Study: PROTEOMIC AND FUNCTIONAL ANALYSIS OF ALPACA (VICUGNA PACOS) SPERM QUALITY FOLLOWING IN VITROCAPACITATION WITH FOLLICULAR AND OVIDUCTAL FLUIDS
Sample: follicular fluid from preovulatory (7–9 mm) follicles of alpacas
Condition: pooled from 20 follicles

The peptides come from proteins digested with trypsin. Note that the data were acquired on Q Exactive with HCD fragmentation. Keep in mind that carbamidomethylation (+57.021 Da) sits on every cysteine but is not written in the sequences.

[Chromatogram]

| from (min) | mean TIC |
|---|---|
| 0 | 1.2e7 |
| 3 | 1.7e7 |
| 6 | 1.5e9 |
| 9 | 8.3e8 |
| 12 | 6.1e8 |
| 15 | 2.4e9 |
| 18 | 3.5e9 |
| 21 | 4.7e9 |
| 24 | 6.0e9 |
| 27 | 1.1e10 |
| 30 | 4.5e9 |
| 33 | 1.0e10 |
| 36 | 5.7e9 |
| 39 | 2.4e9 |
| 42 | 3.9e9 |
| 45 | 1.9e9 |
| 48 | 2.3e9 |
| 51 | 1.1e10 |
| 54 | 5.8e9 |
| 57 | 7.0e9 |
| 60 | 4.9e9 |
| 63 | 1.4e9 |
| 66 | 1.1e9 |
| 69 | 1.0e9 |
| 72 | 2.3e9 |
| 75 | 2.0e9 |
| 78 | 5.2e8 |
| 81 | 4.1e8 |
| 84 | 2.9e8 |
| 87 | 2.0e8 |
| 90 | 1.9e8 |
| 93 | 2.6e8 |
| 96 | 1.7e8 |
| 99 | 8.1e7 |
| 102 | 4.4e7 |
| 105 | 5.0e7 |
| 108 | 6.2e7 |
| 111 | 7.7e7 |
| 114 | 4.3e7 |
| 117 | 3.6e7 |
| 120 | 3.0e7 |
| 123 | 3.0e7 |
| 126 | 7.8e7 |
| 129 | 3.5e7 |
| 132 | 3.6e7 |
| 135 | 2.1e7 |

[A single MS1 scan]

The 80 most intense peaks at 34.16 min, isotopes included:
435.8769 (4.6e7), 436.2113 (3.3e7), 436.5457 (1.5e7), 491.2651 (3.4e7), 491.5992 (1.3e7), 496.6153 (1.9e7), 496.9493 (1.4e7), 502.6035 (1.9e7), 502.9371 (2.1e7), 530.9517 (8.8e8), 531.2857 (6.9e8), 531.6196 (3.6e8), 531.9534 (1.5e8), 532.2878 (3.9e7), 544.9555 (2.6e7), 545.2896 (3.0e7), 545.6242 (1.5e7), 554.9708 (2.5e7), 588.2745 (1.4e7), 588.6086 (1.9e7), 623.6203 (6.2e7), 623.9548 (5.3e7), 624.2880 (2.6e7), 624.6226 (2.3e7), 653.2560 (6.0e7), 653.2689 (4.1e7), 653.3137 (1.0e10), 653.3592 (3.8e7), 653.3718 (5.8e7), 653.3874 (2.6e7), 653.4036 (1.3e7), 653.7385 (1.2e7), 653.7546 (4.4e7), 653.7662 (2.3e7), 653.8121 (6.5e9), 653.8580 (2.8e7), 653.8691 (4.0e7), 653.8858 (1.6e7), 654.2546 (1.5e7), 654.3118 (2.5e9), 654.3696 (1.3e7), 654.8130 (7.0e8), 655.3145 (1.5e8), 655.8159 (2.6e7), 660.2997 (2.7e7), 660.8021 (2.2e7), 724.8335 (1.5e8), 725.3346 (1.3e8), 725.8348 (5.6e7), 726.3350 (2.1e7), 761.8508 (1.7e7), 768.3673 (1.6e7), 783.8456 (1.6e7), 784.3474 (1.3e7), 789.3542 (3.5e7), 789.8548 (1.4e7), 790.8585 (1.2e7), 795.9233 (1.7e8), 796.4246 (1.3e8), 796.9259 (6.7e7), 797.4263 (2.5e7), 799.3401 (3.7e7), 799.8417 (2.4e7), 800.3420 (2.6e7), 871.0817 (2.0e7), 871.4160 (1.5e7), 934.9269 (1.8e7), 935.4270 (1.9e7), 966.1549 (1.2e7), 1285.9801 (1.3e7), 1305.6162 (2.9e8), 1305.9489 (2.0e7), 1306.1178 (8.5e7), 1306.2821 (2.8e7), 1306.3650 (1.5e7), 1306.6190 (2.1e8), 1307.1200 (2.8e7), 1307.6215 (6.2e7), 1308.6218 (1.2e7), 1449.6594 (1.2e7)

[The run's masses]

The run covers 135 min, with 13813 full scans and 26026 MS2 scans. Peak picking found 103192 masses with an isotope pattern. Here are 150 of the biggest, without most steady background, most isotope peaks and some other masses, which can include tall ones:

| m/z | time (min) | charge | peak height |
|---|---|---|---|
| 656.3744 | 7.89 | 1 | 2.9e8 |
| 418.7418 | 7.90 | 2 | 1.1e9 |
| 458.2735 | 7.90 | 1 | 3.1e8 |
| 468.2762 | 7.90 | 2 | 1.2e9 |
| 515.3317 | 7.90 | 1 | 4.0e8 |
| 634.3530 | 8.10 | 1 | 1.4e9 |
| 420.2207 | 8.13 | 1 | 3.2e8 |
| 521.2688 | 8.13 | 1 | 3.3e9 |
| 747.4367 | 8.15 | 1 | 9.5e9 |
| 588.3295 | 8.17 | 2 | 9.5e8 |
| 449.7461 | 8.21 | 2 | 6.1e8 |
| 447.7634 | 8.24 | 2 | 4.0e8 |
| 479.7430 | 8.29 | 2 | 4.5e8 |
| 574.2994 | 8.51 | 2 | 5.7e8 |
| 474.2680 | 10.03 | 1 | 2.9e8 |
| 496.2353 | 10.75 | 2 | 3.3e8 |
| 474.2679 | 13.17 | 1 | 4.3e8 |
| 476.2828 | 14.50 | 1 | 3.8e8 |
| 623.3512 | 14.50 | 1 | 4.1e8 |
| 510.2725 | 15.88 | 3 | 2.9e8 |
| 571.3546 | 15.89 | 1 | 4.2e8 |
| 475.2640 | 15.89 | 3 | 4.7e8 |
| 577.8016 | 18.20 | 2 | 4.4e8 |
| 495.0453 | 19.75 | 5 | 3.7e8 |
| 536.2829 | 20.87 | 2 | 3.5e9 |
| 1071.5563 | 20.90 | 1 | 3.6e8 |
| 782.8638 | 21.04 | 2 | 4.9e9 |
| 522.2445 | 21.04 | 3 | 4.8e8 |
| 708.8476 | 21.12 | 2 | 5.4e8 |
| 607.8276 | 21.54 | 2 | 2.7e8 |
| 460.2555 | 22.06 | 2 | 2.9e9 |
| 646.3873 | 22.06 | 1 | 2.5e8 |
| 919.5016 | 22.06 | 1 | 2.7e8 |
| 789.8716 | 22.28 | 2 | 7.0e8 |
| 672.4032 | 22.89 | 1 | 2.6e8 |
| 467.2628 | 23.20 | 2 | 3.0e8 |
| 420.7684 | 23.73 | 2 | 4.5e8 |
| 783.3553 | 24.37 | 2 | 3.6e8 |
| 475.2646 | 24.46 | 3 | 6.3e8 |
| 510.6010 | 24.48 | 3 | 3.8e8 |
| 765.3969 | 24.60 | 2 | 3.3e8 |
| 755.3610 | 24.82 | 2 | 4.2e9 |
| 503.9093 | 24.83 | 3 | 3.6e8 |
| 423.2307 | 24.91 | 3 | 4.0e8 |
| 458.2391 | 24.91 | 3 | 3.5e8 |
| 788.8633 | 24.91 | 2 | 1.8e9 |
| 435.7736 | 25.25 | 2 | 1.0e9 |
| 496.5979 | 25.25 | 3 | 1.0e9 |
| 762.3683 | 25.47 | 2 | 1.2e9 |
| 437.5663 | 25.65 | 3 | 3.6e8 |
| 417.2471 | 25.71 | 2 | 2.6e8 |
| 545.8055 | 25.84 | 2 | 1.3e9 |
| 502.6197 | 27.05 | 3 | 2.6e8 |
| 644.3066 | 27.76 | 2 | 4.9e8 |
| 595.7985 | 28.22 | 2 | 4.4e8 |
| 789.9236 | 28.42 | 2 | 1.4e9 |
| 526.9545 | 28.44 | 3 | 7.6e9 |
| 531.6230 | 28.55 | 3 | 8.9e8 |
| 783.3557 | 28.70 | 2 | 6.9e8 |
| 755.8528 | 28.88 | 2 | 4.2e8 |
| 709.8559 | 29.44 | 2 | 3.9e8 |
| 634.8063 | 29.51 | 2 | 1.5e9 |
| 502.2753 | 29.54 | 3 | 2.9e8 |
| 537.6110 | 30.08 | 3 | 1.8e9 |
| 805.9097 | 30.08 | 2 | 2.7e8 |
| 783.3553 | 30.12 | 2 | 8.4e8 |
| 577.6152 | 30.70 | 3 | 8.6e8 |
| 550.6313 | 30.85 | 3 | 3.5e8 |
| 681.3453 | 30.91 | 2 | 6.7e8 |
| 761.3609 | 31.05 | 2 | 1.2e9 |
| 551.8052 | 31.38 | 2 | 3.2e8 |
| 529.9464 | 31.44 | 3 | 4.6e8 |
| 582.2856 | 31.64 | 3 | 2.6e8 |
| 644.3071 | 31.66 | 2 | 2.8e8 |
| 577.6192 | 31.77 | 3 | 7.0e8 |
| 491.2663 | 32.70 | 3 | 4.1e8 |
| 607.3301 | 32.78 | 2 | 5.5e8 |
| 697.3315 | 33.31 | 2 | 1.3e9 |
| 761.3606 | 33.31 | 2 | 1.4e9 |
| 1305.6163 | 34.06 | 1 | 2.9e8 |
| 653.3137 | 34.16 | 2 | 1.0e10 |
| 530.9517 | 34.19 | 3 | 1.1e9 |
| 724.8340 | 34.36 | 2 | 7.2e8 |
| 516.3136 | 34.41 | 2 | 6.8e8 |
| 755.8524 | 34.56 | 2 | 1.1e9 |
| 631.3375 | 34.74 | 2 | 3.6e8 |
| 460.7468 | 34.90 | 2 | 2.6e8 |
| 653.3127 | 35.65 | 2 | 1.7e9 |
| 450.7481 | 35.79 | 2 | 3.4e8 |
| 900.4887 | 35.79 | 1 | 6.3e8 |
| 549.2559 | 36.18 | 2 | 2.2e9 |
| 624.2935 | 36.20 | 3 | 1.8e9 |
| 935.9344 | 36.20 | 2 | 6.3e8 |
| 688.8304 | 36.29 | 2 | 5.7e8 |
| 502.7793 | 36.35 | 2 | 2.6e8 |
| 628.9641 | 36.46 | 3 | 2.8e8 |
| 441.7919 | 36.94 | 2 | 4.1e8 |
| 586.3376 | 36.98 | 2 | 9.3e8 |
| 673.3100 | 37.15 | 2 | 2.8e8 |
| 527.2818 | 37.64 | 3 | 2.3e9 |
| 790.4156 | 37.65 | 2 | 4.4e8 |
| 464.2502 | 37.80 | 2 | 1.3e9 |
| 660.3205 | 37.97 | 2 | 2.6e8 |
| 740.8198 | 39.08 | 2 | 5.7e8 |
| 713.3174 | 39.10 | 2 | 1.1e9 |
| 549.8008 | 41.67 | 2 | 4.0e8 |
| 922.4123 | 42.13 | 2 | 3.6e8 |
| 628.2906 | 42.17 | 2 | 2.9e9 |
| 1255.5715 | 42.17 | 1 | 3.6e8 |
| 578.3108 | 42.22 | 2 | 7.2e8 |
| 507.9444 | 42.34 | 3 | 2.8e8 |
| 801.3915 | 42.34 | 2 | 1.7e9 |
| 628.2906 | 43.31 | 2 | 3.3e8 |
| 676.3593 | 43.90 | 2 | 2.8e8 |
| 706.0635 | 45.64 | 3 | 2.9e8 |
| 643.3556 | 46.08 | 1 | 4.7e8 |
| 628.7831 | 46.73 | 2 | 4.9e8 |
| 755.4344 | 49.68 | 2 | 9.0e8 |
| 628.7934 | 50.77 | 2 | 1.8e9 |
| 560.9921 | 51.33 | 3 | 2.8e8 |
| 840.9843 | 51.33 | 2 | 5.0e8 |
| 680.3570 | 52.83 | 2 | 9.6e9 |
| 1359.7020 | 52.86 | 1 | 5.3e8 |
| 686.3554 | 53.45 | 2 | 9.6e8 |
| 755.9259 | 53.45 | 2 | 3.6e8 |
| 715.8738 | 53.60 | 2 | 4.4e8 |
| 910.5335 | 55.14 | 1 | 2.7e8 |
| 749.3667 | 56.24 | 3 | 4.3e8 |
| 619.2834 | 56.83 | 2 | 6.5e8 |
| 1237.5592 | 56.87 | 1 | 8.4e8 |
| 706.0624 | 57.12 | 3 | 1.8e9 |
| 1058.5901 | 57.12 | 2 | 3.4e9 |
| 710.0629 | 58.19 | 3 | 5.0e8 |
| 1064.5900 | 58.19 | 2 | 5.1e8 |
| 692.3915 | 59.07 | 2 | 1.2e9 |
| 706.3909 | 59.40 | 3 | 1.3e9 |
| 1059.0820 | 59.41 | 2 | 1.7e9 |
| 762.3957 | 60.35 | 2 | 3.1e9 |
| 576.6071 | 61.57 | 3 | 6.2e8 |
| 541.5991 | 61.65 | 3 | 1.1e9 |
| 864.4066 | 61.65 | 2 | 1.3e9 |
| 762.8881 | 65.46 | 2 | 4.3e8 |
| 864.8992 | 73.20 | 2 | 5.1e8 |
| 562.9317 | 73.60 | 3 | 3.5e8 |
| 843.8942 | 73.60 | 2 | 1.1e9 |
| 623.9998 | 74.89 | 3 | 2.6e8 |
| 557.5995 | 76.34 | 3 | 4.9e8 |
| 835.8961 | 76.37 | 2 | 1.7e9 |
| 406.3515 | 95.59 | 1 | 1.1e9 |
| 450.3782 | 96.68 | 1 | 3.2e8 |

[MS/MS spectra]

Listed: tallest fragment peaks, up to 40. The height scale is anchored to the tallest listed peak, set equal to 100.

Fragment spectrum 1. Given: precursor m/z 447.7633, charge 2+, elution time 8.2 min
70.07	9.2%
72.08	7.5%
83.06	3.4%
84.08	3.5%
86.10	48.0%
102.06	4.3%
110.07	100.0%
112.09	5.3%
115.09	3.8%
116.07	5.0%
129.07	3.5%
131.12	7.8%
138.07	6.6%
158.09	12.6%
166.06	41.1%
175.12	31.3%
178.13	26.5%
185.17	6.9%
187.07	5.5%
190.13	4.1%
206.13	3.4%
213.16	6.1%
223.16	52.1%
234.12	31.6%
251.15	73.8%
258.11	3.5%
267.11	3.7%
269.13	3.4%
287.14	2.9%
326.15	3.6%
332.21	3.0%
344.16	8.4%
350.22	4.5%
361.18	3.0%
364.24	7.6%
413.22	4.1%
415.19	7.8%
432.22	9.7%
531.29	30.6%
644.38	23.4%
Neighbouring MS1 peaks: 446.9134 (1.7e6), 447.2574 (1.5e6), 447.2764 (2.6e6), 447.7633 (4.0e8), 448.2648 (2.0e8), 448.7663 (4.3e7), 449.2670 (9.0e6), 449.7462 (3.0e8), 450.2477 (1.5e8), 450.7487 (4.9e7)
Sequence: LHIVAGER, high, 98%
Source protein: Hemopexin (HPX, A0A6I9I7Y0)
Peak identities:
- 72.08: imm. V
- 86.10: imm. L/I
- 102.06: imm. E
- 110.07: imm. H
- 112.09: imm. R-NH3
- 129.07: internal AG
- 158.09: y1-NH3
- 175.12: y1
- 185.17: internal IV-CO
- 187.07: internal GE
- 213.16: internal IV
- 223.16: a2
- 251.15: b2
- 258.11: internal AGE
- 287.14: y2-NH3
- 344.16: y3-NH3
- 350.22: internal HIV
- 361.18: y3
- 364.24: b3
- 415.19: y4-NH3
- 432.22: y4
- 531.29: y5
- 644.38: y6

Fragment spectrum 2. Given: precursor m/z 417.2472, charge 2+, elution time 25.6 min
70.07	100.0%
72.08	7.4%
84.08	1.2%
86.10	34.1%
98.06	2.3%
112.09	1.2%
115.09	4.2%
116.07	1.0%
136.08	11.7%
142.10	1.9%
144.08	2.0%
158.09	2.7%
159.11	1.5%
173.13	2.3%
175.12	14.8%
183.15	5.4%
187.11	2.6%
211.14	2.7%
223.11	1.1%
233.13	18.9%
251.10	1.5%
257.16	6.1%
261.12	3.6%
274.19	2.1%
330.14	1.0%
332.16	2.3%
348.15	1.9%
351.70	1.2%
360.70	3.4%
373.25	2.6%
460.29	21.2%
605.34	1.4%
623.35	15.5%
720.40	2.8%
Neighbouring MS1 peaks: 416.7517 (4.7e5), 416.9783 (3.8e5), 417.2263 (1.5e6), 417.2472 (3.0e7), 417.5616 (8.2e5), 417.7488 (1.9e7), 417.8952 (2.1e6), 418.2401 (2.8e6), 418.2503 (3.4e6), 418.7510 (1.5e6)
Sequence: LPYSVVR, medium, 80% or IPYSVVR, very low, 20%
Source protein: Complement C3 (C3, A0A6I9IV73)
Peak identities for the first candidate:
- 70.07: imm. P
- 72.08: imm. V
- 86.10: imm. L/I
- 112.09: imm. R-NH3
- 136.08: imm. Y
- 158.09: y1-NH3
- 159.11: internal SV-CO
- 175.12: y1
- 183.15: a2
- 187.11: internal SV
- 211.14: b2
- 223.11: internal YS-CO
- 233.13: internal PY-CO
- 251.10: internal YS
- 257.16: y2-NH3
- 261.12: internal PY
- 274.19: y2
- 330.14: internal PYS-H2O
- 348.15: internal PYS
- 351.70: y6-H2O²⁺
- 360.70: y6²⁺
- 373.25: y3
- 460.29: y4
- 605.34: y5-H2O
- 623.35: y5
- 720.40: y6

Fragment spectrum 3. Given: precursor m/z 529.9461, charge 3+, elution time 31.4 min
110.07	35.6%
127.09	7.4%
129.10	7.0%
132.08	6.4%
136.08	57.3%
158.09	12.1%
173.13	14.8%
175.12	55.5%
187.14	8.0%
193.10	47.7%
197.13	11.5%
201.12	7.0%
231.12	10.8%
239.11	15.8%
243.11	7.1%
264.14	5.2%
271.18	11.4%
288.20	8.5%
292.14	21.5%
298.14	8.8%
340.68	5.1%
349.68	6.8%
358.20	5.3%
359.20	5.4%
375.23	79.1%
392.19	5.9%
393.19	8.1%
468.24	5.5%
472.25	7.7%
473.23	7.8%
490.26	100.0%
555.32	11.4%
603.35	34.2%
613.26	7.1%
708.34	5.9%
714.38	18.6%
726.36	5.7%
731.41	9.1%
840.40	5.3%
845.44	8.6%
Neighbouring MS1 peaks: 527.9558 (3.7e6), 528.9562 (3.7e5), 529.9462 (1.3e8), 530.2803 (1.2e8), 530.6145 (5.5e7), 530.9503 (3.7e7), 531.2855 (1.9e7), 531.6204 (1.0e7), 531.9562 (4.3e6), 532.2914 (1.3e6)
Sequence: GYK(carb)HTLNQIDSIR, medium, 80% or (carb)-GYKHTLNQIDSIR, very low, 5%
Source protein: Alpha-2-HS-glycoprotein (AHSG, A0A6I9I3Q7)
Peak identities for the first candidate:
- 110.07: imm. H
- 136.08: imm. Y
- 158.09: y1-NH3
- 173.13: internal SI-CO
- 175.12: y1
- 193.10: a2
- 201.12: internal SI
- 239.11: internal HT
- 243.11: internal NQ
- 271.18: y2-NH3
- 288.20: y2
- 358.20: y3-NH3
- 375.23: y3
- 392.19: b3
- 472.25: y4-H2O
- 473.23: y4-NH3
- 490.26: y4
- 603.35: y5
- 714.38: y6-NH3
- 726.36: b6-NH3
- 731.41: y6
- 840.40: b7-NH3
- 845.44: y7

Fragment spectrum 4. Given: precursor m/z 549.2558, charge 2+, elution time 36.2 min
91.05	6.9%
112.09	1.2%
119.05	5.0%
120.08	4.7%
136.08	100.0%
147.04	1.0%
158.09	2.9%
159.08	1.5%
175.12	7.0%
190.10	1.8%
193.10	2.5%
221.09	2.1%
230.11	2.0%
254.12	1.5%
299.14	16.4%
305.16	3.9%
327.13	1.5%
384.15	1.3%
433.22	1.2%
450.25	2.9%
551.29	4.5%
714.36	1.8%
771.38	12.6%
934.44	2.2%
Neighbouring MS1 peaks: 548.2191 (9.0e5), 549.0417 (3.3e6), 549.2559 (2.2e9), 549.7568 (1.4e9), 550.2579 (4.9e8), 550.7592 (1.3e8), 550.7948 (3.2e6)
Sequence: YYGYTGAFR, high, 99%
Source protein: Serotransferrin (LOC102544452, A0ABM5CQ71)
Peak identities:
- 112.09: imm. R-NH3
- 120.08: imm. F
- 136.08: imm. Y
- 158.09: y1-NH3
- 159.08: internal TG
- 175.12: y1
- 193.10: internal YG-CO
- 221.09: internal YG
- 230.11: internal TGA
- 299.14: a2
- 305.16: y2-NH3
- 327.13: b2
- 384.15: b3
- 433.22: y4-NH3
- 450.25: y4
- 551.29: y5
- 714.36: y6
- 771.38: y7
- 934.44: y8

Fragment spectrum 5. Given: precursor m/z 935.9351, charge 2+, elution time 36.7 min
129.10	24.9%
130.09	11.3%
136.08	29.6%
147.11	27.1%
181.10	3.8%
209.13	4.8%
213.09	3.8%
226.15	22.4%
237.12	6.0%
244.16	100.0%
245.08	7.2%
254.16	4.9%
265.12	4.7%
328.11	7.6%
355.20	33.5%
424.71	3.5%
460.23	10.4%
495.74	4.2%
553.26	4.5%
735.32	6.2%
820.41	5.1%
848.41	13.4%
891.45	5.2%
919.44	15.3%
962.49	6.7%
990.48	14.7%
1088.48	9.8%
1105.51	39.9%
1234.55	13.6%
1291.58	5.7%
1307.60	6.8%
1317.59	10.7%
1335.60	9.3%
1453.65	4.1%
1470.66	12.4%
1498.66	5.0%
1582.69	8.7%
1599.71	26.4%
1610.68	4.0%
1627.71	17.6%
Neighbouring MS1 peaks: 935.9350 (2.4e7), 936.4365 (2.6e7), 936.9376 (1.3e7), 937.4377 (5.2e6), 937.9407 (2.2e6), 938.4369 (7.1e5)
Sequence: RPCFSSLAADETYEPK, high, 99%
Source protein: Albumin (ALB, A0A6I9IHM8)
Peak identities:
- 129.10: y1-H2O
- 130.09: y1-NH3
- 136.08: imm. Y
- 147.11: y1
- 226.15: y2-H2O
- 244.16: y2
- 245.08: internal DE
- 254.16: b2
- 265.12: internal TY
- 355.20: y3-H2O
- 460.23: b8²⁺
- 495.74: b9²⁺
- 553.26: b10²⁺
- 735.32: b6
- 820.41: a7
- 848.41: b7
- 891.45: a8
- 919.44: b8
- 962.49: a9
- 990.48: b9
- 1088.48: b10-NH3
- 1105.51: b10
- 1234.55: b11
- 1307.60: a12
- 1317.59: b12-H2O
- 1335.60: b12
- 1470.66: a13
- 1498.66: b13
- 1599.71: y14-H2O
- 1610.68: b14-NH3
- 1627.71: b14

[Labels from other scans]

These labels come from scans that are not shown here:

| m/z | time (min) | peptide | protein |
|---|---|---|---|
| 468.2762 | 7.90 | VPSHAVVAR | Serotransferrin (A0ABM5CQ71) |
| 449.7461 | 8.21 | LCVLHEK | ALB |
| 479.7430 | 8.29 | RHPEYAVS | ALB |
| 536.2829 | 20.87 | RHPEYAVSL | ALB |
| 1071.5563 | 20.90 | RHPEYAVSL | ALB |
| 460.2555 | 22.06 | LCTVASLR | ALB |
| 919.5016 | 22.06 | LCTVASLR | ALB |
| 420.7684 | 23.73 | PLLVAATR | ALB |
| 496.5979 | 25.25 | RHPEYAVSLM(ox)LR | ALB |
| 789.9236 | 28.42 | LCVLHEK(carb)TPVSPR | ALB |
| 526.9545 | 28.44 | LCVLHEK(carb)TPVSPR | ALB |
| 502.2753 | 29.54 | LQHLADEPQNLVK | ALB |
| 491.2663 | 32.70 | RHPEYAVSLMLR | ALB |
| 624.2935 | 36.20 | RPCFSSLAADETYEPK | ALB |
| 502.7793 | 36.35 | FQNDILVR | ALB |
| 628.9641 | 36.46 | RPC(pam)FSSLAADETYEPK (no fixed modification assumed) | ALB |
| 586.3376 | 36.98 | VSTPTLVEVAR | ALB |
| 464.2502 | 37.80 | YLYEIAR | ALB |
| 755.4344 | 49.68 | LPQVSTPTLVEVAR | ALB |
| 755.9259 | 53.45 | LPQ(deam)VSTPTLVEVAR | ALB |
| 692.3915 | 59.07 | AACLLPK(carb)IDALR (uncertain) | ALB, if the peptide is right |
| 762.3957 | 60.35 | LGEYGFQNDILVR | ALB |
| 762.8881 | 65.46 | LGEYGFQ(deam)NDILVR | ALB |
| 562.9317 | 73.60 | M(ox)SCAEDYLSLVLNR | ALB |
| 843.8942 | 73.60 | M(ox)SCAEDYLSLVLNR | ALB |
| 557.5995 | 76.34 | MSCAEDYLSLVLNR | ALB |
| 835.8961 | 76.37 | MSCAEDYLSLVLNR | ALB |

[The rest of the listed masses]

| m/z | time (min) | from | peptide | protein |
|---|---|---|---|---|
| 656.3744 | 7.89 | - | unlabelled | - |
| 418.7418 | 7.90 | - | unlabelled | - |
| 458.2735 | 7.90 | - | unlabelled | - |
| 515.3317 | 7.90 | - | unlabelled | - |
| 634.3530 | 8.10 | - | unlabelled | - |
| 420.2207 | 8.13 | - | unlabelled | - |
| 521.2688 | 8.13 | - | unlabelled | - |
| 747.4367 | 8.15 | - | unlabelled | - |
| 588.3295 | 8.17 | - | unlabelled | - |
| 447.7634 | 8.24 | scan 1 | LHIVAGER | HPX |
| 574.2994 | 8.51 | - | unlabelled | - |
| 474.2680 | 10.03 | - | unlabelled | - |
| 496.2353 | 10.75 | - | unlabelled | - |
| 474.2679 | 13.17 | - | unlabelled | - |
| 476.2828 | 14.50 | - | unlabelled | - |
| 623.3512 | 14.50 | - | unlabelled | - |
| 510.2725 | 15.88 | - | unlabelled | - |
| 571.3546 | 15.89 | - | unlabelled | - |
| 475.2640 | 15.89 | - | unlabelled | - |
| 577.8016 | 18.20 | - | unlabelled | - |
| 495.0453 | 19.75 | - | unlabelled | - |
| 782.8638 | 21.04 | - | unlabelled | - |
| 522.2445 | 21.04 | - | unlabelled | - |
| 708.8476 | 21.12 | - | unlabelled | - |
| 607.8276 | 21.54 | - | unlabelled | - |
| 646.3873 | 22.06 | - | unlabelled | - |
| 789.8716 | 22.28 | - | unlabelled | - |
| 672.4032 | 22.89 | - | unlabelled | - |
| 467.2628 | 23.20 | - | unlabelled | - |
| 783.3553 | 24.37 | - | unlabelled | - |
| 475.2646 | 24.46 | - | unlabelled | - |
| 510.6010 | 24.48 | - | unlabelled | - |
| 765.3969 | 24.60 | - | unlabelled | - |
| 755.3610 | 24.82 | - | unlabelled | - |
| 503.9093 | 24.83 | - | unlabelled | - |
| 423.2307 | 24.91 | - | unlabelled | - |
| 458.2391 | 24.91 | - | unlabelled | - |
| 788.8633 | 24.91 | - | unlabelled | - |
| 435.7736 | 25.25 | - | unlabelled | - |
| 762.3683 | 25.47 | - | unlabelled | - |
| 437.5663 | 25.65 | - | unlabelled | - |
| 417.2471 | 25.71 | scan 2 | LPYSVVR (I or L uncertain) | Complement C3 (A0A6I9IV73) |
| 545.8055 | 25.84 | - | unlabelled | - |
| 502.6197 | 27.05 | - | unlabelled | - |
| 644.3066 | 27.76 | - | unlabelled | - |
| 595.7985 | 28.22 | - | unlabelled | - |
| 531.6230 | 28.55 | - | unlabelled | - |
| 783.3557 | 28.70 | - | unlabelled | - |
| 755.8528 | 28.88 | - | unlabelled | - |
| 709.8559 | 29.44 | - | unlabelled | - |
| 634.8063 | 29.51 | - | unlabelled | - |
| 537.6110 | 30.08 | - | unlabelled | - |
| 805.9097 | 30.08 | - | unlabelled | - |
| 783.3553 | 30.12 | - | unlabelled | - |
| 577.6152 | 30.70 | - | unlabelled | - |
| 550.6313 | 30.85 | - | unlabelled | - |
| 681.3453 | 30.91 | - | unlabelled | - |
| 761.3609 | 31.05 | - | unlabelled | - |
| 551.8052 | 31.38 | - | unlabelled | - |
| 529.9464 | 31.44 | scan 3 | GYK(carb)HTLNQIDSIR (site uncertain) | AHSG |
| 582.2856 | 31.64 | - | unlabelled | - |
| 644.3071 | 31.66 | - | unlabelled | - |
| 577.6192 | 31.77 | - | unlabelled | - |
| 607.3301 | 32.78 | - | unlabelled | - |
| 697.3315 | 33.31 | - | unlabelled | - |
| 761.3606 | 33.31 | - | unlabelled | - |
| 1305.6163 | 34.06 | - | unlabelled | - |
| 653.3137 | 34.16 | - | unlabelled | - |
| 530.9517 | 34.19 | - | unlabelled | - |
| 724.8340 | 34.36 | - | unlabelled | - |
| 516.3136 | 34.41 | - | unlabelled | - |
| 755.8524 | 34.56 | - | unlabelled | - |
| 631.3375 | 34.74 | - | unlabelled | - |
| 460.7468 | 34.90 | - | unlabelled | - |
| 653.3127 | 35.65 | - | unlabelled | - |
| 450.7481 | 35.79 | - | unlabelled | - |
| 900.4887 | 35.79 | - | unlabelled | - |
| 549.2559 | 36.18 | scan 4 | YYGYTGAFR | Serotransferrin (A0ABM5CQ71) |
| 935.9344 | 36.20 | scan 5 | RPCFSSLAADETYEPK | ALB |
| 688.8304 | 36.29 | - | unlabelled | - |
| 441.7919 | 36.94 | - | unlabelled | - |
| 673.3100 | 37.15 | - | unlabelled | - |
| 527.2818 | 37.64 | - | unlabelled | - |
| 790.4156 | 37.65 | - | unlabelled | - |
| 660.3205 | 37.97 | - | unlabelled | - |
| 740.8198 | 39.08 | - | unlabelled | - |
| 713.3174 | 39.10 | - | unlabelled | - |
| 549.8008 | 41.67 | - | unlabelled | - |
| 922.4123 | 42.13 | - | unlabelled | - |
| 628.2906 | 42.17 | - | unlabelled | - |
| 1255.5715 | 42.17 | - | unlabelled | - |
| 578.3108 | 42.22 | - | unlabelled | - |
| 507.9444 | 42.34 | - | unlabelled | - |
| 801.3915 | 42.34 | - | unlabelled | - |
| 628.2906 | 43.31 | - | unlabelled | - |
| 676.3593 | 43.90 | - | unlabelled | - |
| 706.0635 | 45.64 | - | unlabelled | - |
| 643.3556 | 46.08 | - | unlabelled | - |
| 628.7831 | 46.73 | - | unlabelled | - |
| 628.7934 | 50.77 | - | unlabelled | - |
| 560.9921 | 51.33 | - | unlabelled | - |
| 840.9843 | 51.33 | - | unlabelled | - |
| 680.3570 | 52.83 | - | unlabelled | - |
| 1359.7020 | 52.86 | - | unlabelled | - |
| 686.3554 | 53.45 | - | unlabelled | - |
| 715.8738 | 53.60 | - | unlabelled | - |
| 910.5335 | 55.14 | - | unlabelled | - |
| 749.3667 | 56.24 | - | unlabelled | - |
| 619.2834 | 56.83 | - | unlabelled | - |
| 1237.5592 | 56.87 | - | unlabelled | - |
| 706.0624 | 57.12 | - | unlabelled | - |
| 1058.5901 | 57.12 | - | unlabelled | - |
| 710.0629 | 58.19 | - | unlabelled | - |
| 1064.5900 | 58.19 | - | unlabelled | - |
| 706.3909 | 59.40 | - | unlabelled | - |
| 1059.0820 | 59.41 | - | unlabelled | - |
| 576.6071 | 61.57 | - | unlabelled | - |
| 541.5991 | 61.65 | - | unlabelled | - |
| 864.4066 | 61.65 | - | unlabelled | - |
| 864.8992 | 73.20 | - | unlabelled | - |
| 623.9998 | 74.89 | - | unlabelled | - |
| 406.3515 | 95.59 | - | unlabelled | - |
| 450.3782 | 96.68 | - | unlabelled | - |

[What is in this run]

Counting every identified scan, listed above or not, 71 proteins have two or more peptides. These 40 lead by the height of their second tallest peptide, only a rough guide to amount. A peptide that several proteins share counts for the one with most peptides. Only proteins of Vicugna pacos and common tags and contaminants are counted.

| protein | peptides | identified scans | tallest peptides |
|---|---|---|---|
| Albumin (ALB, A0A6I9IHM8) | 188 | 1118 | 7.6e9 3.5e9 3.1e9 |
| Serotransferrin (LOC102544452, A0ABM5CQ71) | 41 | 78 | 2.2e9 1.2e9 5.3e7 |
| Trypsin (P00761, Sus scrofa), a common contaminant | 9 | 17 | 1.2e9 2.9e8 2.5e8 |
| Complement C3 (C3, A0A6I9IV73) | 52 | 89 | 6.8e8 2.6e8 1.5e8 |
| Keratin, type II cytoskeletal 1 (KRT1, P04264, Homo sapiens), a common contaminant | 46 | 124 | 2.1e8 2.0e8 1.5e8 |
| Keratin, type I cytoskeletal 10 (KRT10, P13645, Homo sapiens), a common contaminant | 37 | 63 | 1.6e8 1.4e8 1.0e8 |
| Fibrinogen beta chain (FGB, A0A6I9IIK3) | 10 | 16 | 4.0e8 1.3e8 4.6e7 |
| Hemopexin (HPX, A0A6I9I7Y0) | 23 | 44 | 4.0e8 1.0e8 5.3e7 |
| Keratin, type II cytoskeletal 2 epidermal (KRT2, P35908, Homo sapiens), a common contaminant | 37 | 60 | 8.2e7 7.7e7 6.6e7 |
| Keratin, type I cytoskeletal 9 (KRT9, P35527, Homo sapiens), a common contaminant | 29 | 41 | 2.1e8 7.0e7 6.3e7 |
| Plasminogen (PLG, A0ABM5DNG9) | 17 | 22 | 2.3e8 7.0e7 6.1e7 |
| Fibrinogen alpha chain (FGA, A0A6J0AUI1) | 9 | 24 | 2.4e8 6.9e7 1.0e7 |
| Gelsolin (GSN, A0A6I9I8Z0) | 12 | 16 | 6.2e7 5.6e7 2.5e7 |
| Ig-like domain-containing protein (LOC116278390, A0ABM5DGI9) | 8 | 13 | 5.5e7 5.1e7 4.4e7 |
| Complement C4-A (C4A, A0ABM5BYE7) | 24 | 51 | 5.6e7 4.8e7 4.4e7 |
| Inter-alpha-trypsin inhibitor heavy chain H4 (ITIH4, A0A6I9HV89) | 7 | 10 | 5.3e7 4.8e7 4.4e7 |
| Complement component C9 (C9, A0A6I9IAN7) | 4 | 8 | 5.6e7 4.8e7 3.8e6 |
| Ceruloplasmin (CP, A0A6J0AHM4) | 17 | 25 | 5.6e7 4.5e7 1.2e7 |
| Vitamin D-binding protein (GC, A0ABM5E801) | 10 | 12 | 1.3e8 4.2e7 9.8e6 |
| Heparin cofactor 2 (SERPIND1, A0A6J0B1D2) | 12 | 19 | 1.1e8 4.1e7 2.9e7 |
| Fibronectin (FN1, A0A6I9IDC7) | 14 | 22 | 5.9e7 3.8e7 3.7e7 |
| Inter-alpha-trypsin inhibitor heavy chain H1 (ITIH1, A0A6I9HWR8) | 5 | 6 | 6.7e7 3.7e7 1.1e7 |
| Amine oxidase (LOC140685357, A0A6J3B5F3) | 11 | 24 | 1.1e8 3.2e7 2.7e7 |
| Alpha-2-macroglobulin isoform X1 (A2M, A0ABM5CPB1) | 11 | 12 | 5.1e7 3.2e7 7.3e6 |
| Alpha-1B-glycoprotein isoform X1 (A1BG, A0A6J0B390) | 11 | 19 | 6.4e7 3.0e7 2.7e7 |
| Alpha-2-HS-glycoprotein (AHSG, A0A6I9I3Q7) | 13 | 17 | 4.6e8 2.9e7 2.6e7 |
| Serpin A3-8-like (LOC107033900, A0ABM5DGQ6) | 14 | 20 | 5.5e7 2.6e7 2.5e7 |
| Basement membrane-specific heparan sulfate proteoglycan core protein isoform X1 (HSPG2, A0ABM5EDP3) | 23 | 38 | 2.9e7 2.3e7 2.1e7 |
| Pregnancy zone protein-like (LOC102529833, A0A6J0B017) | 4 | 8 | 5.3e7 2.3e7 1.1e7 |
| Prothrombin (F2, A0A6I9IHW6) | 9 | 15 | 1.0e8 2.2e7 1.4e7 |
| Histidine-rich glycoprotein (HRG, A0ABM5DC65) | 6 | 11 | 8.3e7 1.9e7 8.7e6 |
| Afamin (AFM, A0A6I9IGR6) | 12 | 18 | 1.9e7 1.5e7 1.3e7 |
| Albumin (ALB, P02769, Bos taurus), a common contaminant | 12 | 16 | 3.0e7 1.5e7 1.1e7 |
| Alpha-2-antiplasmin isoform X1 (SERPINF2, A0A6J0AV35) | 5 | 8 | 5.5e7 1.3e7 1.0e7 |
| Keratin, type I cytoskeletal 14 (KRT14, P02533, Homo sapiens), a common contaminant | 10 | 11 | 1.3e7 1.2e7 1.0e7 |
| Keratin, type II cytoskeletal 5 (KRT5, P13647, Homo sapiens), a common contaminant | 11 | 11 | 4.2e7 1.1e7 8.6e6 |
| Complement component C6 (C6, A0A6J0AMY2) | 7 | 8 | 1.5e7 1.1e7 5.1e6 |
| Complement factor H isoform X1 (LOC102543113, A0ABM5C875) | 9 | 12 | 1.3e7 1.0e7 7.4e6 |
| Complement factor B (CFB, A0A6I9ILQ5) | 7 | 11 | 3.0e7 1.0e7 9.9e6 |
| Protein AMBP (AMBP, A0A6I9IF74) | 6 | 9 | 1.1e7 9.5e6 5.7e6 |